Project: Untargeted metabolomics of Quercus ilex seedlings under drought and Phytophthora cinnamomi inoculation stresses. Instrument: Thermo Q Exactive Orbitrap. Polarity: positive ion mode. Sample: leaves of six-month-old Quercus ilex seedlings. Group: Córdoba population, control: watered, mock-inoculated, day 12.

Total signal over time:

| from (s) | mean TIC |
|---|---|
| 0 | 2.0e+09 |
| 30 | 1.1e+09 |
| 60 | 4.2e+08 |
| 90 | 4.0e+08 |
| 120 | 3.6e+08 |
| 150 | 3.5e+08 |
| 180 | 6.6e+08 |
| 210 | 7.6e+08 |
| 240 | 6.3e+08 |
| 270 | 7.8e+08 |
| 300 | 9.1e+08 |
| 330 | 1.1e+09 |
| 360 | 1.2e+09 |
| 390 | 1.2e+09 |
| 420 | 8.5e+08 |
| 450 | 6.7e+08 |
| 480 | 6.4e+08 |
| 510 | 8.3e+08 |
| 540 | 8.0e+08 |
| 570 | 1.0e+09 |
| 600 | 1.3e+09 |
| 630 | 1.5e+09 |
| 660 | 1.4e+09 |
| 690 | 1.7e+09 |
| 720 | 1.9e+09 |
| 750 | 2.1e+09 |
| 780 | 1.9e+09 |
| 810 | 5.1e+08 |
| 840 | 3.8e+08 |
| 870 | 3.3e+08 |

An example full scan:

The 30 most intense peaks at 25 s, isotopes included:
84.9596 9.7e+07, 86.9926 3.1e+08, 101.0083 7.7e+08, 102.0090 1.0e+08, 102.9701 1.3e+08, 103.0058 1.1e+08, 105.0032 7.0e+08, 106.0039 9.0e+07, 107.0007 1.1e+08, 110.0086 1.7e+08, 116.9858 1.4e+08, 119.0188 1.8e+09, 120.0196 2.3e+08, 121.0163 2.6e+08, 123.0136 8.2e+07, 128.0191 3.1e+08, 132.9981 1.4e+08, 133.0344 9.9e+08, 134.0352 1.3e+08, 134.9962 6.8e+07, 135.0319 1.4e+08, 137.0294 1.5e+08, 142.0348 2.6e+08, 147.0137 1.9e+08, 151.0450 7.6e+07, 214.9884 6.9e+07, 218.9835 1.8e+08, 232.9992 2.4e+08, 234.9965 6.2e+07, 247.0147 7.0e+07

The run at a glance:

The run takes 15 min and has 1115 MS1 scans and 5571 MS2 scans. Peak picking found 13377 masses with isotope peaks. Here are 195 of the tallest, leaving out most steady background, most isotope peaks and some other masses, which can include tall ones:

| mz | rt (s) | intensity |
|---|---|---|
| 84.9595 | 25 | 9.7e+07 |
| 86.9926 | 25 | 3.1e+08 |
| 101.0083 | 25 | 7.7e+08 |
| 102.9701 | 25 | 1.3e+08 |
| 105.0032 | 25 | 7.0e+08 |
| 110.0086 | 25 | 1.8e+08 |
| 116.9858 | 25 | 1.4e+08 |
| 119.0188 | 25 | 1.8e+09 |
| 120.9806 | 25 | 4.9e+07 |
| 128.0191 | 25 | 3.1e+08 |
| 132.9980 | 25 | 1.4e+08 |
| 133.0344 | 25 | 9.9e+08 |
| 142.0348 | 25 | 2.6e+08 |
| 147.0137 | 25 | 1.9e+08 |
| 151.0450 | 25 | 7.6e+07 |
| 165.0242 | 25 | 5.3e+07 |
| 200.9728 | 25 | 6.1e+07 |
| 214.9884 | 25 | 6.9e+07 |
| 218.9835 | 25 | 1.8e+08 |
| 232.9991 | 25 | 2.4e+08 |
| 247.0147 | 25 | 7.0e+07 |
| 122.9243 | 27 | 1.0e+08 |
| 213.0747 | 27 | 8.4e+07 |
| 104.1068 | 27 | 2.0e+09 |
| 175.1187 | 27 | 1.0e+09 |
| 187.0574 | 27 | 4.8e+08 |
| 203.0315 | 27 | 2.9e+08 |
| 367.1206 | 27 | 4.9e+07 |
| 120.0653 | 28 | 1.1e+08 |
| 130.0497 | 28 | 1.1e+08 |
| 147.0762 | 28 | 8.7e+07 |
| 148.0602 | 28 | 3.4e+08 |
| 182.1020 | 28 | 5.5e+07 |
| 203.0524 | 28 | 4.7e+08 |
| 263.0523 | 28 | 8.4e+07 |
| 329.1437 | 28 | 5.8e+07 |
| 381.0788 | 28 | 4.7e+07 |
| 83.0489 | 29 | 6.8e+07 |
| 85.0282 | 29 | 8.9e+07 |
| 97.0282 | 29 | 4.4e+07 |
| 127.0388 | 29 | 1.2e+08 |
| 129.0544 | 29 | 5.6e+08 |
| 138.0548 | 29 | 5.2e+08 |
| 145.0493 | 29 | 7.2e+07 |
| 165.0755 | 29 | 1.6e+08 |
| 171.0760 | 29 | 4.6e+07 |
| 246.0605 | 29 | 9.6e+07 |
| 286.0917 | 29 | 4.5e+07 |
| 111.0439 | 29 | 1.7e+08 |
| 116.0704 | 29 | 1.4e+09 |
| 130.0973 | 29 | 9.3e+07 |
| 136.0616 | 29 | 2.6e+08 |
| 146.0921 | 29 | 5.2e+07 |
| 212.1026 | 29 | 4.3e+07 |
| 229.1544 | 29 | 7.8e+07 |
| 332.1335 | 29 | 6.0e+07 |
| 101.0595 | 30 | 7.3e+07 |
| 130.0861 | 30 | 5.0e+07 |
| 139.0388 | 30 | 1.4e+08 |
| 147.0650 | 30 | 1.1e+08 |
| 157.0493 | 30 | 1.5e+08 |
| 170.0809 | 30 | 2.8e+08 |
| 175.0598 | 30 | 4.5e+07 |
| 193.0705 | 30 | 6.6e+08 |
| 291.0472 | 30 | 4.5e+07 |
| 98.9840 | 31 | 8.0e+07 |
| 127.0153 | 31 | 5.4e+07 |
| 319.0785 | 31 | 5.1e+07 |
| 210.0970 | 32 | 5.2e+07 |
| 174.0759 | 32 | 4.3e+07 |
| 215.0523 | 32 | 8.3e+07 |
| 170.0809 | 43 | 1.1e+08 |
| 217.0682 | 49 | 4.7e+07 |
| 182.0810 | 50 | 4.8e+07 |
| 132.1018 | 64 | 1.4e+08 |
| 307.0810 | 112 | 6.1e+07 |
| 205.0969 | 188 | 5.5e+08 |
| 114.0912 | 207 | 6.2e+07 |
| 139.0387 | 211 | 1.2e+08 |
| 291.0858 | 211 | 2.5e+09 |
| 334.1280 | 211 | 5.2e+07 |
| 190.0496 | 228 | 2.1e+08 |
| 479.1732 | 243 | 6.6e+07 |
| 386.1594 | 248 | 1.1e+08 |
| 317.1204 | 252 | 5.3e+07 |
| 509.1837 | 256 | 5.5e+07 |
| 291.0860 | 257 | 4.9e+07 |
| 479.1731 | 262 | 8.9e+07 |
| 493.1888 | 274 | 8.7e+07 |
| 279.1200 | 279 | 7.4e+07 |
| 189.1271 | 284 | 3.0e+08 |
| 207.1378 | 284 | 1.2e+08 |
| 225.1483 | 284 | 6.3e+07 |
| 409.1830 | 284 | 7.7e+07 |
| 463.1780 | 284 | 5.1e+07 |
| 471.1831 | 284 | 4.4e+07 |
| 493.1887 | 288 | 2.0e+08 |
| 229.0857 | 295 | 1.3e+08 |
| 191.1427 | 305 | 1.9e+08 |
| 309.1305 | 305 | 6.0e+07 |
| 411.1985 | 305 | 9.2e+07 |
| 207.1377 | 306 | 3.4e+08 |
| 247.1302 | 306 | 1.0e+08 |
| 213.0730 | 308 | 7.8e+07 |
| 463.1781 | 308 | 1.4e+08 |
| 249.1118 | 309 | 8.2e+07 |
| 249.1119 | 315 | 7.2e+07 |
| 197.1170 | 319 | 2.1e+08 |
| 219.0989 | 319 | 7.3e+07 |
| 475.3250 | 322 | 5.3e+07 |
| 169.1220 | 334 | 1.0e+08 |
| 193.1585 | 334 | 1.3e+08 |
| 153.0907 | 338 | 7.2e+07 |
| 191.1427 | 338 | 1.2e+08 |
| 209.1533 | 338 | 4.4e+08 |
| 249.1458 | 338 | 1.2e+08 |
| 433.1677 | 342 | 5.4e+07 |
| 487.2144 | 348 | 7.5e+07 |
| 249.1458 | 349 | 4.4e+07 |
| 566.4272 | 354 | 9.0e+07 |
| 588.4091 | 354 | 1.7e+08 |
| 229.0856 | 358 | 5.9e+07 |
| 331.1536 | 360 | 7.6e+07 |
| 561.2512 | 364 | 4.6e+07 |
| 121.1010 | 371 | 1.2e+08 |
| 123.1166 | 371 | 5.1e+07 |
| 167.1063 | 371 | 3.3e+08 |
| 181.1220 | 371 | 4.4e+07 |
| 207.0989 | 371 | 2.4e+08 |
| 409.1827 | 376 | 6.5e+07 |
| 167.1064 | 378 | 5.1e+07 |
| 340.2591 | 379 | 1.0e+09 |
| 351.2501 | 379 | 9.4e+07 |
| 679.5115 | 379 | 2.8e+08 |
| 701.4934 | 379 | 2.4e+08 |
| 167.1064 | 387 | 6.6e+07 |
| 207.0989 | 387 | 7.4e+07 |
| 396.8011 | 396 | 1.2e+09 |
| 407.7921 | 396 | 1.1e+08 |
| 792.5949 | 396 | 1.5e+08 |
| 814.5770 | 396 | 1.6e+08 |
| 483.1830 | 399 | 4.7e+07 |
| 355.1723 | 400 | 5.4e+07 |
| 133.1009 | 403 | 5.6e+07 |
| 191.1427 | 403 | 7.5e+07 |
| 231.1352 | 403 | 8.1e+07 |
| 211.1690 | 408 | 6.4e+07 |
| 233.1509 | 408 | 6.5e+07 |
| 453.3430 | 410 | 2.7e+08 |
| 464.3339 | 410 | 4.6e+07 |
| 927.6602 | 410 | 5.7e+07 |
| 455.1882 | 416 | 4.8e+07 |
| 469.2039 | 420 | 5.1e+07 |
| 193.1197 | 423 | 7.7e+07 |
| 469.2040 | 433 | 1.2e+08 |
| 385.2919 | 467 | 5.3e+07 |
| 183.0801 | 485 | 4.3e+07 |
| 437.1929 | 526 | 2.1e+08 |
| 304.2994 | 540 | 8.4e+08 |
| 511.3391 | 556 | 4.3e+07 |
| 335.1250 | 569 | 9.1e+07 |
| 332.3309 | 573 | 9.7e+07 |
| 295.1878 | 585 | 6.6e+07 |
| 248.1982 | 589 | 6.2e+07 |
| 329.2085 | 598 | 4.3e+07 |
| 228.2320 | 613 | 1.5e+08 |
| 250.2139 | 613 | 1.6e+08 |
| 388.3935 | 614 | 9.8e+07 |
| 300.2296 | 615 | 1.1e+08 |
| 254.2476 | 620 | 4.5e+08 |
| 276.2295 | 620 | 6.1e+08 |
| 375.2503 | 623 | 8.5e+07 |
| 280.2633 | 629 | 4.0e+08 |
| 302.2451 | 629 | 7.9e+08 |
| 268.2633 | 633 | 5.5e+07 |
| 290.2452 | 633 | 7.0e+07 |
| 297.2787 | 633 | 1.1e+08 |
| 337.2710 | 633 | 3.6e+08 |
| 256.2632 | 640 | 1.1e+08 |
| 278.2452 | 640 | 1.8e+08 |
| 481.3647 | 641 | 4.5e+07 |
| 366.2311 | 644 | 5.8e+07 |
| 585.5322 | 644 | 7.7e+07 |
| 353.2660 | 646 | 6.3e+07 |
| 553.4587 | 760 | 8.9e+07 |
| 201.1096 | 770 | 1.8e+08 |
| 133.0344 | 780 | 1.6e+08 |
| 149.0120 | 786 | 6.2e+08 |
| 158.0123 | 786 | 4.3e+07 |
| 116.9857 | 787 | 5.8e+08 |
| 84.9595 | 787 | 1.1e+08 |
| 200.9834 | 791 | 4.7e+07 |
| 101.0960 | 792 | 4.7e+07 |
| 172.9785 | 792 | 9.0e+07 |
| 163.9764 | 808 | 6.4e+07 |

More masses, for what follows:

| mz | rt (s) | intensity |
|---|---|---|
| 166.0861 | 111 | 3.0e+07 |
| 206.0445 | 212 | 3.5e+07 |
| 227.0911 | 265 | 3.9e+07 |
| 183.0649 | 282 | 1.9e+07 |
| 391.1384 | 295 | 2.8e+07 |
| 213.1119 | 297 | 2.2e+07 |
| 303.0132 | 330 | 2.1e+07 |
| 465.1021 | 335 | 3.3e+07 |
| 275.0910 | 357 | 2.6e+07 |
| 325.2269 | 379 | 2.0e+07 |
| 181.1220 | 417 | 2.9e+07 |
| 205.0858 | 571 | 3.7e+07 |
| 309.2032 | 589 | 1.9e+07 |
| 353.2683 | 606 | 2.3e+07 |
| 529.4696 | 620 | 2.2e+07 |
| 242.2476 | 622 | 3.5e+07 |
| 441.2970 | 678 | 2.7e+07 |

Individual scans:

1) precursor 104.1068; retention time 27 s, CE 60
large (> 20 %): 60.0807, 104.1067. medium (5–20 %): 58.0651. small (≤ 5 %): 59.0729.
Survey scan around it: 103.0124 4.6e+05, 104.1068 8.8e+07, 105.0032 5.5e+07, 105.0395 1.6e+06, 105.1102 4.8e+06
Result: Tentatively Choline, C[N+](C)(C)CCO or a related isomer (C5H14NO, [M]+).
Peaks: 104.1067 = C5H14NO+ precursor; 60.0807 = C3H10N+; 58.0651 = C3H8N+
Structure candidates for C5H14NO [M]+, most likely first: Choline, C[N+](C)(C)CCO 0.47; none of these 0.53

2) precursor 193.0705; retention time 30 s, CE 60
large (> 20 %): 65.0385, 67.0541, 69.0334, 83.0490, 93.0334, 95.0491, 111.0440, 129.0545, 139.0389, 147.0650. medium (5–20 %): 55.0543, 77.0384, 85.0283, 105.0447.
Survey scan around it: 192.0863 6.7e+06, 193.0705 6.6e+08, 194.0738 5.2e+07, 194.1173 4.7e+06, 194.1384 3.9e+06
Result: Quinic acid, C7H12O6, [M+H]+, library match (level 2). SMILES O=C(O)C1(O)CC(O)C(O)C(O)C1.
Peaks: 147.0650 = C6H11O4+; 139.0389 = C7H7O3+; 129.0545 = C6H9O3+; 111.0440 = C6H7O2+; 95.0491 = C6H7O+; 93.0334 = C6H5O+; 85.0283 = C4H5O2+; 83.0490 = C5H7O+; 69.0334 = C4H5O+; 67.0541 = C5H7+; 65.0385 = C5H5+; 55.0543 = C4H7+

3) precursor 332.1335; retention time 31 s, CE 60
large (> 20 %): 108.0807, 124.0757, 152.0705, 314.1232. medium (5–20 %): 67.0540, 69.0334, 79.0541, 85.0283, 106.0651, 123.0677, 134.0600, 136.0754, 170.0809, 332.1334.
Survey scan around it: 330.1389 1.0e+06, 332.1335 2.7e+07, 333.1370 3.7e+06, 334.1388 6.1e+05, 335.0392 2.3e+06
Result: Tentatively Pyridoxine + O-Hex, Cc1ncc(COC2OC(CO)C(O)C(O)C2O)c(CO)c1O or a related isomer (C14H21NO8, [M+H]+).
Peaks: 332.1334 = C14H22NO8+ precursor; 314.1232 = C14H20NO7+; 170.0809 = C8H12NO3+; 152.0705 = C8H10NO2+; 136.0754 = C8H10NO+; 134.0600 = C8H8NO+; 124.0757 = C7H10NO+; 108.0807 = C7H10N+; 106.0651 = C7H8N+; 85.0283 = C4H5O2+; 79.0541 = C6H7+; 69.0334 = C4H5O+; 67.0540 = C5H7+
Structure candidates for C14H21NO8 [M+H]+, most likely first: Pyridoxine + O-Hex, Cc1ncc(COC2OC(CO)C(O)C(O)C2O)c(CO)c1O 0.24; Cc1ncc(COCC2OC(O)C(O)C(O)C2O)c(CO)c1O 0.06; Cc1ncc(COC2(CO)OC(CO)C(O)C2O)c(CO)c1O 0.04; none of these 0.66

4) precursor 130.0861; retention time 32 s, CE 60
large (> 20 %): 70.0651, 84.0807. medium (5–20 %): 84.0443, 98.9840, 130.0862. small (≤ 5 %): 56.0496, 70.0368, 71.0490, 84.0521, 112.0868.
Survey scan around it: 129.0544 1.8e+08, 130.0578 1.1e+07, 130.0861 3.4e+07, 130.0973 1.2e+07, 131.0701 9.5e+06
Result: [M+H]+ of C6H11NO2; best candidate, uncertain: Pipecolic acid, O=C(O)C1CCCCN1.
Peaks: 130.0862 = C6H12NO2+ precursor; 84.0807 = C5H10N+; 84.0443 = C4H6NO+; 70.0651 = C4H8N+; 56.0496 = C3H6N+
Structure candidates for C6H11NO2 [M+H]+, most likely first: Pipecolic acid, O=C(O)C1CCCCN1 0.60; none of these 0.40

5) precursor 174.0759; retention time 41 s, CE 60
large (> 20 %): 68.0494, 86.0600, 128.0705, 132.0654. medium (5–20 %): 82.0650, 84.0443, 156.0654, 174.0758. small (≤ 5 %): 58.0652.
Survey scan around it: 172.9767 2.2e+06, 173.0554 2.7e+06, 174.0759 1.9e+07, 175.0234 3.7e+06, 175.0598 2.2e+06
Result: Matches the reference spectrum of Oxaceprol. Formula C7H11NO4, ion [M+H]+, structure CC(=O)N1CC(O)CC1C(=O)O.
Peaks: 174.0758 = C7H12NO4+ precursor; 156.0654 = C7H10NO3+; 132.0654 = C5H10NO3+; 128.0705 = C6H10NO2+; 86.0600 = C4H8NO+; 68.0494 = C4H6N+; 58.0652 = C3H8N+

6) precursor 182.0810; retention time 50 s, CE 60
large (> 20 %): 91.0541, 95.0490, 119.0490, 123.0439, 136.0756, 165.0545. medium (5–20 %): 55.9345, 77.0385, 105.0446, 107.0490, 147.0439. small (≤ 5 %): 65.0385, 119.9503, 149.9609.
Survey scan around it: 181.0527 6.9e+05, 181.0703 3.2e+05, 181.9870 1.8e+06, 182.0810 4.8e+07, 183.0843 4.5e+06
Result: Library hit: Tyrosine; C9H11NO3; [M+H]+; NC(Cc1ccc(O)cc1)C(=O)O.
Peaks: 165.0545 = C9H9O3+; 147.0439 = C9H7O2+; 136.0756 = C8H10NO+ tyrosine immonium; 123.0439 = C7H7O2+; 119.0490 = C8H7O+; 107.0490 = C7H7O+ hydroxybenzyl; 95.0490 = C6H7O+ (*c1ccc(O)cc1); 91.0541 = C7H7+ benzyl/tropylium; 77.0385 = C6H5+ phenyl; 65.0385 = C5H5+

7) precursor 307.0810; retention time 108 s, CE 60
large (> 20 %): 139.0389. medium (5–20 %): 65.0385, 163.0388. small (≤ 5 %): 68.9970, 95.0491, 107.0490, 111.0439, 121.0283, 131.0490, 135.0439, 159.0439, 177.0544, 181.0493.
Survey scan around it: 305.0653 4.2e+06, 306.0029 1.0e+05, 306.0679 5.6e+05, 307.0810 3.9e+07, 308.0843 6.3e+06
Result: Tentative: Epigallocatechin (C15H14O7, [M+H]+), Oc1cc(O)c2c(c1)OC(c1cc(O)c(O)c(O)c1)C(O)C2, or a close isomer.
Peaks: 181.0493 = C9H9O4+; 177.0544 = C10H9O3+; 163.0388 = C9H7O3+; 159.0439 = C10H7O2+; 139.0389 = C7H7O3+; 135.0439 = C8H7O2+; 111.0439 = C6H7O2+; 95.0491 = C6H7O+

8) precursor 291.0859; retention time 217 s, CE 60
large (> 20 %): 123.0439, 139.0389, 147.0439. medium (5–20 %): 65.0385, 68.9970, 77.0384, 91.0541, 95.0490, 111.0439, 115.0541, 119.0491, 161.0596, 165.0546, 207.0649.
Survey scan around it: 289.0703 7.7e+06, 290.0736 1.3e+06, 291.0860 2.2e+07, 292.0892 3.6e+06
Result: Neutral formula C15H14O6 ([M+H]+); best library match epicatechin, SMILES Oc1cc(O)c2c(c1)OC(c1ccc(O)c(O)c1)C(O)C2. Could also be 3`,4,4`,5,7-Pentahydroxyflavan (Oc1cc(O)c2c(c1)OC(c1ccc(O)c(O)c1)CC2O).
Peaks: 165.0546 = C9H9O3+; 161.0596 = C10H9O2+; 147.0439 = C9H7O2+; 139.0389 = C7H7O3+; 123.0439 = C7H7O2+; 119.0491 = C8H7O+; 115.0541 = C9H7+; 111.0439 = C6H7O2+; 95.0490 = C6H7O+; 91.0541 = C7H7+; 77.0384 = C6H5+; 68.9970 = C3HO2+; 65.0385 = C5H5+

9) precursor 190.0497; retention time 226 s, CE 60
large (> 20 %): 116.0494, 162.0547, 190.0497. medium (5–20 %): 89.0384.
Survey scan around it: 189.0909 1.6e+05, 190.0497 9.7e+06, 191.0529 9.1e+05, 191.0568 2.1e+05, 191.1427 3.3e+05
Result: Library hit: Kynurenic acid; C10H7NO3; [M+H]+; c12ccccc1c(=O)cc(C(=O)O)[nH]2. A positional isomer or stereoisomer could give the same spectrum.
Peaks: 190.0497 = C10H8NO3+ precursor; 162.0547 = C9H8NO2+; 116.0494 = C8H6N+; 89.0384 = C7H5+

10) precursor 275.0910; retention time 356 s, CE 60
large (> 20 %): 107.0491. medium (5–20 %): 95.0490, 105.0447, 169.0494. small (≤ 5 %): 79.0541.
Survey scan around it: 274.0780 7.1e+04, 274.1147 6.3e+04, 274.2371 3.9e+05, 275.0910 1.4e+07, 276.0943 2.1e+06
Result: Neutral formula C15H14O5 ([M+H]+); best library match phloretin, SMILES O=C(CCc1ccc(O)cc1)c1c(O)cc(O)cc1O. No standard was run, so an isomer is possible.
Peaks: 169.0494 = C8H9O4+ (*CC(=O)c1c(O)cc(O)cc1O); 107.0491 = C7H7O+ hydroxybenzyl; 79.0541 = C6H7+

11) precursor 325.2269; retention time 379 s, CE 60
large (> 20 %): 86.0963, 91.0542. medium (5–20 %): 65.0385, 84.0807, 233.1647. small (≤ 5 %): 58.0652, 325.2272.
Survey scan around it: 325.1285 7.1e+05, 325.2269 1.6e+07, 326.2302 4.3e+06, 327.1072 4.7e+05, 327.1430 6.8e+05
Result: Denatonium, C21H29N2O, [M]+, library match (level 2). SMILES CC[N+](CC)(CC(=O)Nc1c(C)cccc1C)Cc1ccccc1.
Peaks: 325.2272 = C21H29N2O+ precursor; 233.1647 = C14H21N2O+; 91.0542 = C7H7+ benzyl/tropylium; 86.0963 = C5H12N+; 84.0807 = C5H10N+; 65.0385 = C5H5+; 58.0652 = C3H8N+

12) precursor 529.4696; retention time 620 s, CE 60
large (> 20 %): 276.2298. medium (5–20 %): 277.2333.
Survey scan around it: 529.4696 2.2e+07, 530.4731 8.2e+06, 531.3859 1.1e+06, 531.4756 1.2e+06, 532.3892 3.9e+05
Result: A weak lead: FA 16:1 amide, C16H31NO, [2M+Na]+. Another ion of the same compound would help confirm this.
Peaks: 276.2298 = C16H31NNaO+

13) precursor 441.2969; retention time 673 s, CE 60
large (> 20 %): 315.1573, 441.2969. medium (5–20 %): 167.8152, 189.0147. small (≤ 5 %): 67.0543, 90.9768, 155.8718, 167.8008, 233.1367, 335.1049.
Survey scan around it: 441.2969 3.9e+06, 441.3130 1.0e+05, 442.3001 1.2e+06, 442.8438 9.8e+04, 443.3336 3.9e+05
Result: Tentatively Diisononyl phthalate, CC(C)CCCCCCOC(=O)c1ccccc1C(=O)OCCCCCCC(C)C or a related isomer (C26H42O4, [M+Na]+).
Peaks: 441.2969 = C26H42NaO4+ precursor; 315.1573 = C17H24NaO4+; 189.0147 = C8H6NaO4+; 67.0543 = C5H7+
Structure candidates for C26H42O4 [M+Na]+, most likely first: Diisononyl phthalate, CC(C)CCCCCCOC(=O)c1ccccc1C(=O)OCCCCCCC(C)C 0.49; none of these 0.51

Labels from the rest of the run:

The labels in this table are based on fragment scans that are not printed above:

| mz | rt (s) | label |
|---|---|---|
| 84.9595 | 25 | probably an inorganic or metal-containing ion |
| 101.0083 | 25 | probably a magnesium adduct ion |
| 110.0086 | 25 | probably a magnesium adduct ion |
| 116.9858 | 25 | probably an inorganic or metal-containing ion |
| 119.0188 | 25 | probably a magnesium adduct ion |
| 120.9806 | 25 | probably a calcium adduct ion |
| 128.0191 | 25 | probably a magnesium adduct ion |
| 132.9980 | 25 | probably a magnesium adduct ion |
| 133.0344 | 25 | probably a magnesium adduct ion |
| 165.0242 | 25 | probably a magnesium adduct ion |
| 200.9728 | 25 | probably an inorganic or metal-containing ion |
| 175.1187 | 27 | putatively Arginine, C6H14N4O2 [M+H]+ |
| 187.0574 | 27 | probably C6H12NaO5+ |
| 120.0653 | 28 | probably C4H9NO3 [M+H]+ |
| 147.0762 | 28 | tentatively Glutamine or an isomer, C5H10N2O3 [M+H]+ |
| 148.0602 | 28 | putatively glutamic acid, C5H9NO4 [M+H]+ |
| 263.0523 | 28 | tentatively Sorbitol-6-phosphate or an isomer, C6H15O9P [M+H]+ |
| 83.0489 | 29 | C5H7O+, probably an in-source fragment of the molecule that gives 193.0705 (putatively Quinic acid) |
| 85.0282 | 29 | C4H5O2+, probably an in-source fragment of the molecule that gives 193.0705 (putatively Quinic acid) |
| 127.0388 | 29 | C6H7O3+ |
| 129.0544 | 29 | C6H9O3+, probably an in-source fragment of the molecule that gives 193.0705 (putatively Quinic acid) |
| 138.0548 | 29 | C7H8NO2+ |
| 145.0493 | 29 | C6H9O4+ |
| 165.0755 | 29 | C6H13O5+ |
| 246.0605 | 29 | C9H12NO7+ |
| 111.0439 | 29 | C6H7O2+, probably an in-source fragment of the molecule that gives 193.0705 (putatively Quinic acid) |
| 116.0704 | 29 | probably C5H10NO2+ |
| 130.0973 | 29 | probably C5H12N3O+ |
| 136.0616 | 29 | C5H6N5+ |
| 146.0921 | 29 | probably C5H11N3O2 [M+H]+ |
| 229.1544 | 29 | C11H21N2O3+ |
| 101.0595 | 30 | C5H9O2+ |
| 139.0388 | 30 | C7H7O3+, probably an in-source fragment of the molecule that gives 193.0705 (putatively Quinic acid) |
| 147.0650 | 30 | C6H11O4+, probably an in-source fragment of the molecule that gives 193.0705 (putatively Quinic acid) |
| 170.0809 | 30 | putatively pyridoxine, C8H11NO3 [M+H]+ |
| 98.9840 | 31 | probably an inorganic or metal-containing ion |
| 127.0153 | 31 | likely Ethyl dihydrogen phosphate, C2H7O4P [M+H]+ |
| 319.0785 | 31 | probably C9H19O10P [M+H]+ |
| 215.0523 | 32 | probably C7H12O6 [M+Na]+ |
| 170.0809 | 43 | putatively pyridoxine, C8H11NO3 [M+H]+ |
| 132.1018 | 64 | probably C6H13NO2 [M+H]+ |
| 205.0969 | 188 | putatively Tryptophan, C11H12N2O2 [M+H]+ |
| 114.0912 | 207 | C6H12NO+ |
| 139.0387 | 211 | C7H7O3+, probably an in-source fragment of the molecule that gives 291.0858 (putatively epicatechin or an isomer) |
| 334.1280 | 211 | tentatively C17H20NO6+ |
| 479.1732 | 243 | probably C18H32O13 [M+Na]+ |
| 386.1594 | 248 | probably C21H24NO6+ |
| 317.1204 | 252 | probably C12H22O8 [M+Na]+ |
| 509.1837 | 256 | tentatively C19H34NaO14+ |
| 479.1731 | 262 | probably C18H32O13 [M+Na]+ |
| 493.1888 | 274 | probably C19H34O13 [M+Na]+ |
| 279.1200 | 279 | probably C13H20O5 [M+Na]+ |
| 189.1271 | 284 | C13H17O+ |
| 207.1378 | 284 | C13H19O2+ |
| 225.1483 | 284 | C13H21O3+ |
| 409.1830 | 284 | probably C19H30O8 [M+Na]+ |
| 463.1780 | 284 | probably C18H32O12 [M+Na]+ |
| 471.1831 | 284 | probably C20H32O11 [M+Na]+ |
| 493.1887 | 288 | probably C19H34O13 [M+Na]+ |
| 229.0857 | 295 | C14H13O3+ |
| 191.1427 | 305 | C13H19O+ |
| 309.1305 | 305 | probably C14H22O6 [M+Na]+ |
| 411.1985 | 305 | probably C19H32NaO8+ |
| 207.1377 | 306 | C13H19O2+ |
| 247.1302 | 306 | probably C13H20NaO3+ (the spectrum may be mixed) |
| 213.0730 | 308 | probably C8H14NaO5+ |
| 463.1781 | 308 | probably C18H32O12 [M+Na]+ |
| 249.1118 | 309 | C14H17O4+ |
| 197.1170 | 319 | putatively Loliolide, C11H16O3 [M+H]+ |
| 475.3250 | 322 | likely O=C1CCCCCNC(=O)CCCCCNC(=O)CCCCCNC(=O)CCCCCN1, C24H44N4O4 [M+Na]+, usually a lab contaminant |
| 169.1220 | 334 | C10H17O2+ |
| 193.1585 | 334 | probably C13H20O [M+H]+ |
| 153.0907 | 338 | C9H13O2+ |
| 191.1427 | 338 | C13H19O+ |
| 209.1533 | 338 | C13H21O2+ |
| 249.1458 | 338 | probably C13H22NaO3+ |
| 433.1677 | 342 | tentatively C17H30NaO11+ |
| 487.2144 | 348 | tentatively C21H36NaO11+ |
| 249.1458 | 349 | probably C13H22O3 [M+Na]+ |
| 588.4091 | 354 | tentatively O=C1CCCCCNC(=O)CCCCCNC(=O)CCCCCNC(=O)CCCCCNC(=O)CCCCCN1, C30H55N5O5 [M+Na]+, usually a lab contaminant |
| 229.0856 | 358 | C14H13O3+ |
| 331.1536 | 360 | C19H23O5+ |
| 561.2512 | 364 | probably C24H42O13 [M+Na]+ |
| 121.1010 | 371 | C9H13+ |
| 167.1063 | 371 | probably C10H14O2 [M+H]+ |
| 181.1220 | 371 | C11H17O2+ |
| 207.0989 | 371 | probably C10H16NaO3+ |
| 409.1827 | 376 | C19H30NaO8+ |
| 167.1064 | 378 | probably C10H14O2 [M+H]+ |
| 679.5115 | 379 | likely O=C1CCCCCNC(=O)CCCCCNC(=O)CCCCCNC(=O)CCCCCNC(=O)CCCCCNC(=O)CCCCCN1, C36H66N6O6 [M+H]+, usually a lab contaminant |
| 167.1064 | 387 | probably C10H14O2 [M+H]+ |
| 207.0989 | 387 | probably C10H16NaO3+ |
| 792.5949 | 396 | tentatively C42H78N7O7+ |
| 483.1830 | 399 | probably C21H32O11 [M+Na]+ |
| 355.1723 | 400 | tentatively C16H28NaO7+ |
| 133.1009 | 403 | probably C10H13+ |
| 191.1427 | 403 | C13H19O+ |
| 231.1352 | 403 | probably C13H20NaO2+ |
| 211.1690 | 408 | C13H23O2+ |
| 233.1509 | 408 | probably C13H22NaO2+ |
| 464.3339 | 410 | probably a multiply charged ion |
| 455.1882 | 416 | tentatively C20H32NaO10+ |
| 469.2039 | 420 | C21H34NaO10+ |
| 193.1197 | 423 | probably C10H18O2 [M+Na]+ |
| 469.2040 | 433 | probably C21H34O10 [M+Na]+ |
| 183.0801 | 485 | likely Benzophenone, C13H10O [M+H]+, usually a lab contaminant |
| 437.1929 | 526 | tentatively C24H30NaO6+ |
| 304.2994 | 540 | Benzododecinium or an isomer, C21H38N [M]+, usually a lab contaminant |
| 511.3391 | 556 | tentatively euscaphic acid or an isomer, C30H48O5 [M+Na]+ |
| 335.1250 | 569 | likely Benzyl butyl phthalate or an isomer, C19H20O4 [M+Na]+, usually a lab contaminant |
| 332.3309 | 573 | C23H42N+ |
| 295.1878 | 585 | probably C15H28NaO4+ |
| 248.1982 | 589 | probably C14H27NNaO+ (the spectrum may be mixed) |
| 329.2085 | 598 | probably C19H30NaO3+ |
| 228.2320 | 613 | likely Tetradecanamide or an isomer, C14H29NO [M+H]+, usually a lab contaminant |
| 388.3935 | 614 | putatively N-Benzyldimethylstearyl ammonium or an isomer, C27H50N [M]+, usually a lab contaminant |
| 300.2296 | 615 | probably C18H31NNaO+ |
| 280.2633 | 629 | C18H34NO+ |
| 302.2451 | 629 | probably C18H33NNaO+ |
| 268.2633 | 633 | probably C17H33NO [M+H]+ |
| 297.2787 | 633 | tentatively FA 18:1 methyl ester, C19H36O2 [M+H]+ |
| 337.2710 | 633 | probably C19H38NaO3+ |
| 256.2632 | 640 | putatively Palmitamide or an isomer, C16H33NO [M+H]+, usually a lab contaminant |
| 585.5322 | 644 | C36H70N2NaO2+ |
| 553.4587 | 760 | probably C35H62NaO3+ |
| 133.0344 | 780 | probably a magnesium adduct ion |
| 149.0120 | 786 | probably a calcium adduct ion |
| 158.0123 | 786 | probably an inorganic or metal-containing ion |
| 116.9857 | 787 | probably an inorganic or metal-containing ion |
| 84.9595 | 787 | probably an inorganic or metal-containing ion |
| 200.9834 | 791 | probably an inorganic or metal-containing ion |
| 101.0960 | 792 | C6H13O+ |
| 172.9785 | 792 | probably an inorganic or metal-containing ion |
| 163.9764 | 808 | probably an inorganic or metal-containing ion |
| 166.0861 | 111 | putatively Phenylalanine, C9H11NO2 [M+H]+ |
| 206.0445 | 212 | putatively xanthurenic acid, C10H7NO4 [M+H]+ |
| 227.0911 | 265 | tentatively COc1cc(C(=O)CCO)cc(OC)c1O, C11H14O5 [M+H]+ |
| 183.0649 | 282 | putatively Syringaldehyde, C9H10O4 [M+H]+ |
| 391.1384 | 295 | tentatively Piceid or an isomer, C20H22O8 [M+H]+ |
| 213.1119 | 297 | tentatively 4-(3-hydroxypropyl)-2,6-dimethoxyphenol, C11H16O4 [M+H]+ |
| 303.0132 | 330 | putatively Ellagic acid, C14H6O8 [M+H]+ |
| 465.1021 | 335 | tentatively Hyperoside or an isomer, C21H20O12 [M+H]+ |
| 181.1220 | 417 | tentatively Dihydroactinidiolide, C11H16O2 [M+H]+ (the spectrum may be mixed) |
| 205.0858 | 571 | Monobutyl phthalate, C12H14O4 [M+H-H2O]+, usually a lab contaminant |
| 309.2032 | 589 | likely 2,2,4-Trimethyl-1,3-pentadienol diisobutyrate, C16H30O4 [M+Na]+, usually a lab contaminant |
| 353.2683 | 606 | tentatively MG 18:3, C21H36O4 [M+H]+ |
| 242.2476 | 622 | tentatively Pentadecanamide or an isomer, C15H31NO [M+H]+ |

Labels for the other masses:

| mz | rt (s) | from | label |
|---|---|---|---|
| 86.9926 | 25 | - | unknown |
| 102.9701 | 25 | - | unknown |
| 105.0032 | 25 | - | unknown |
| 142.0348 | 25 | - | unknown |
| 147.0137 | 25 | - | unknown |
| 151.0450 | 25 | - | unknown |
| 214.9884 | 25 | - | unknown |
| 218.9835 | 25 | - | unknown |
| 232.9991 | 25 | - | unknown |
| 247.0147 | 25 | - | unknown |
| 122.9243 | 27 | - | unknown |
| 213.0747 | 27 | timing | probably [M+K]+ of the molecule that gives 175.1187 (putatively Arginine) |
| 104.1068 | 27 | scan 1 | tentatively Choline or an isomer, C5H14NO [M]+ |
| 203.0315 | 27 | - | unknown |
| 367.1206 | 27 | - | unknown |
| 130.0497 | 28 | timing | probably [M+H-H2O]+ of the molecule that gives 148.0602 (putatively glutamic acid) |
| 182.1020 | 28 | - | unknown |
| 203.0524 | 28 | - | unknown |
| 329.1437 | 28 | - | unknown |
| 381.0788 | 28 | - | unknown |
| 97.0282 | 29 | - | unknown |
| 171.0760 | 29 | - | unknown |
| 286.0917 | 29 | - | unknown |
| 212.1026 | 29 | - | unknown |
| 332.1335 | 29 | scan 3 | tentatively Pyridoxine + O-Hex or an isomer, C14H21NO8 [M+H]+ |
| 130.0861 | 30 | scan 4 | tentatively Pipecolic acid, C6H11NO2 [M+H]+ |
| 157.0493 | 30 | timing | probably [M+H-2H2O]+ of the molecule that gives 193.0705 (putatively Quinic acid) |
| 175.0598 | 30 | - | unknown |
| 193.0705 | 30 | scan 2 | putatively Quinic acid, C7H12O6 [M+H]+ |
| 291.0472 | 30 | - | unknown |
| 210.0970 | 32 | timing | probably [M+NH4]+ of the molecule that gives 193.0705 (putatively Quinic acid) |
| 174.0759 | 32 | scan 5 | putatively Oxaceprol, C7H11NO4 [M+H]+ |
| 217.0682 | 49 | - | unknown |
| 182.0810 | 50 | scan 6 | putatively Tyrosine, C9H11NO3 [M+H]+ |
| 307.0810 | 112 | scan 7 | tentatively Epigallocatechin or an isomer, C15H14O7 [M+H]+ |
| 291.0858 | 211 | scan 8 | putatively epicatechin or an isomer, C15H14O6 [M+H]+ |
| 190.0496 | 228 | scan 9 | putatively Kynurenic acid, C10H7NO3 [M+H]+ |
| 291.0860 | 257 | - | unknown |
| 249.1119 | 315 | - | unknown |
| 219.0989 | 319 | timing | probably [M+Na]+ of the molecule that gives 197.1170 (putatively Loliolide) |
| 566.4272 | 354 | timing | probably [M+H]+ of the molecule that gives 588.4091 (C30H55N5O5), usually a lab contaminant |
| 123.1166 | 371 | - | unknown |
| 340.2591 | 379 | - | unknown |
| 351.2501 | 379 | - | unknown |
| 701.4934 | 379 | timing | probably [M+Na]+ of the molecule that gives 679.5115 (C36H66N6O6), usually a lab contaminant |
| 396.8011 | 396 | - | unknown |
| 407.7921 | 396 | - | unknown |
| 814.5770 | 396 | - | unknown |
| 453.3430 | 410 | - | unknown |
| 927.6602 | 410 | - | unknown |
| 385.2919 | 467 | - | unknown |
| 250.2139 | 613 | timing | probably [M+Na]+ of the molecule that gives 228.2320 (likely Tetradecanamide or an isomer), usually a lab contaminant |
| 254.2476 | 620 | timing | probably [M+H]+ of the molecule that gives 529.4696 (tentatively FA 16:1 amide), usually a lab contaminant |
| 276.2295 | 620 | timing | probably [M+Na]+ of the molecule that gives 529.4696 (tentatively FA 16:1 amide), usually a lab contaminant |
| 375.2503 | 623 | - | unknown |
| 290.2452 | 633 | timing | probably [M+Na]+ of the molecule that gives 268.2633 (C17H33NO) |
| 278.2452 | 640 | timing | probably [M+Na]+ of the molecule that gives 256.2632 (putatively Palmitamide or an isomer), usually a lab contaminant |
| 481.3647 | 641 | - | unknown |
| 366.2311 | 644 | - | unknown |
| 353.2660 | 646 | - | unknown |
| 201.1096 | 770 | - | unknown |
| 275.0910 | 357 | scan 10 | putatively phloretin, C15H14O5 [M+H]+ |
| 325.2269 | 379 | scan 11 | putatively Denatonium, C21H29N2O [M]+, usually a lab contaminant |
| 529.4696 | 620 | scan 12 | tentatively FA 16:1 amide, C16H31NO [2M+Na]+, usually a lab contaminant |
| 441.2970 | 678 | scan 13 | tentatively Diisononyl phthalate or an isomer, C26H42O4 [M+Na]+, usually a lab contaminant |

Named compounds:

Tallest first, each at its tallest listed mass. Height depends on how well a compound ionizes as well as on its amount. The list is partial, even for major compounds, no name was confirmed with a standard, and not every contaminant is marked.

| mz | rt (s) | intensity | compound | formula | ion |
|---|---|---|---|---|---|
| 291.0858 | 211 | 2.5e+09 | putatively epicatechin or an isomer | C15H14O6 | [M+H]+ |
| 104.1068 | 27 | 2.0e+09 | tentatively Choline or an isomer | C5H14NO | [M]+ |
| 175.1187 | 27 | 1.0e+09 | putatively Arginine | C6H14N4O2 | [M+H]+ |
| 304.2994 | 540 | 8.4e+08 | Benzododecinium or an isomer, usually a lab contaminant | C21H38N | [M]+ |
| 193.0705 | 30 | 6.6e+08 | putatively Quinic acid | C7H12O6 | [M+H]+ |
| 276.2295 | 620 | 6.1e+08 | tentatively FA 16:1 amide, usually a lab contaminant | C16H31NO | probably [M+Na]+ |
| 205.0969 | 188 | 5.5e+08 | putatively Tryptophan | C11H12N2O2 | [M+H]+ |
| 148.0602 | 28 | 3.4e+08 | putatively glutamic acid | C5H9NO4 | [M+H]+ |
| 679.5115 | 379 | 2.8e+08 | likely O=C1CCCCCNC(=O)CCCCCNC(=O)CCCCCNC(=O)CCCCCNC(=O)CCCCCNC(=O)CCCCCN1, usually a lab contaminant | C36H66N6O6 | [M+H]+ |
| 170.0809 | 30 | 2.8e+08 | putatively pyridoxine | C8H11NO3 | [M+H]+ |
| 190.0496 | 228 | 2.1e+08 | putatively Kynurenic acid | C10H7NO3 | [M+H]+ |
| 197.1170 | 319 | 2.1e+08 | putatively Loliolide | C11H16O3 | [M+H]+ |
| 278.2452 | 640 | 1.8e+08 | putatively Palmitamide or an isomer, usually a lab contaminant | C16H33NO | probably [M+Na]+ |
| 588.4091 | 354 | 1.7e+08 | tentatively O=C1CCCCCNC(=O)CCCCCNC(=O)CCCCCNC(=O)CCCCCNC(=O)CCCCCN1, usually a lab contaminant | C30H55N5O5 | [M+Na]+ |
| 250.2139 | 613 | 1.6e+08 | likely Tetradecanamide or an isomer, usually a lab contaminant | C14H29NO | probably [M+Na]+ |
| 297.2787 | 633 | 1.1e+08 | tentatively FA 18:1 methyl ester | C19H36O2 | [M+H]+ |
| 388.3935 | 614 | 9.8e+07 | putatively N-Benzyldimethylstearyl ammonium or an isomer, usually a lab contaminant | C27H50N | [M]+ |
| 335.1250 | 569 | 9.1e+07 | likely Benzyl butyl phthalate or an isomer, usually a lab contaminant | C19H20O4 | [M+Na]+ |
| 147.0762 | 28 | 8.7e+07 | tentatively Glutamine or an isomer | C5H10N2O3 | [M+H]+ |
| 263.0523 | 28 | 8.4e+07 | tentatively Sorbitol-6-phosphate or an isomer | C6H15O9P | [M+H]+ |
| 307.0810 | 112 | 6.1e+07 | tentatively Epigallocatechin or an isomer | C15H14O7 | [M+H]+ |
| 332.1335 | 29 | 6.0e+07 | tentatively Pyridoxine + O-Hex or an isomer | C14H21NO8 | [M+H]+ |
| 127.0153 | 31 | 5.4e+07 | likely Ethyl dihydrogen phosphate | C2H7O4P | [M+H]+ |
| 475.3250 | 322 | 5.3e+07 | likely O=C1CCCCCNC(=O)CCCCCNC(=O)CCCCCNC(=O)CCCCCN1, usually a lab contaminant | C24H44N4O4 | [M+Na]+ |
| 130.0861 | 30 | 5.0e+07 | tentatively Pipecolic acid | C6H11NO2 | [M+H]+ |
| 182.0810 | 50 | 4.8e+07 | putatively Tyrosine | C9H11NO3 | [M+H]+ |
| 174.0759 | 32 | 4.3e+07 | putatively Oxaceprol | C7H11NO4 | [M+H]+ |
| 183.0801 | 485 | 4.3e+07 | likely Benzophenone, usually a lab contaminant | C13H10O | [M+H]+ |
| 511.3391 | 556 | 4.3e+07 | tentatively euscaphic acid or an isomer | C30H48O5 | [M+Na]+ |
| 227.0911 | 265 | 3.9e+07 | tentatively COc1cc(C(=O)CCO)cc(OC)c1O | C11H14O5 | [M+H]+ |
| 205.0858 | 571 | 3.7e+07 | Monobutyl phthalate, usually a lab contaminant | C12H14O4 | [M+H-H2O]+ |
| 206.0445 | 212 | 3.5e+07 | putatively xanthurenic acid | C10H7NO4 | [M+H]+ |
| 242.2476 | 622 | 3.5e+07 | tentatively Pentadecanamide or an isomer | C15H31NO | [M+H]+ |
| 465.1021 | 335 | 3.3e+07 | tentatively Hyperoside or an isomer | C21H20O12 | [M+H]+ |
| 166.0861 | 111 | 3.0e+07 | putatively Phenylalanine | C9H11NO2 | [M+H]+ |
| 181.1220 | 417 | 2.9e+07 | tentatively Dihydroactinidiolide (the spectrum may be mixed) | C11H16O2 | [M+H]+ |
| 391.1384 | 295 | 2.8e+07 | tentatively Piceid or an isomer | C20H22O8 | [M+H]+ |
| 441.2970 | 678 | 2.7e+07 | tentatively Diisononyl phthalate or an isomer, usually a lab contaminant | C26H42O4 | [M+Na]+ |
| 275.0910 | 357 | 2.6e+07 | putatively phloretin | C15H14O5 | [M+H]+ |
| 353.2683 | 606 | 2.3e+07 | tentatively MG 18:3 | C21H36O4 | [M+H]+ |
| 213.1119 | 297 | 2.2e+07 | tentatively 4-(3-hydroxypropyl)-2,6-dimethoxyphenol | C11H16O4 | [M+H]+ |
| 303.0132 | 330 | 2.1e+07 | putatively Ellagic acid | C14H6O8 | [M+H]+ |
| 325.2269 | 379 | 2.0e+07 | putatively Denatonium, usually a lab contaminant | C21H29N2O | [M]+ |
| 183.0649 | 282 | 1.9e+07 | putatively Syringaldehyde | C9H10O4 | [M+H]+ |
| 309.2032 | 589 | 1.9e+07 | likely 2,2,4-Trimethyl-1,3-pentadienol diisobutyrate, usually a lab contaminant | C16H30O4 | [M+Na]+ |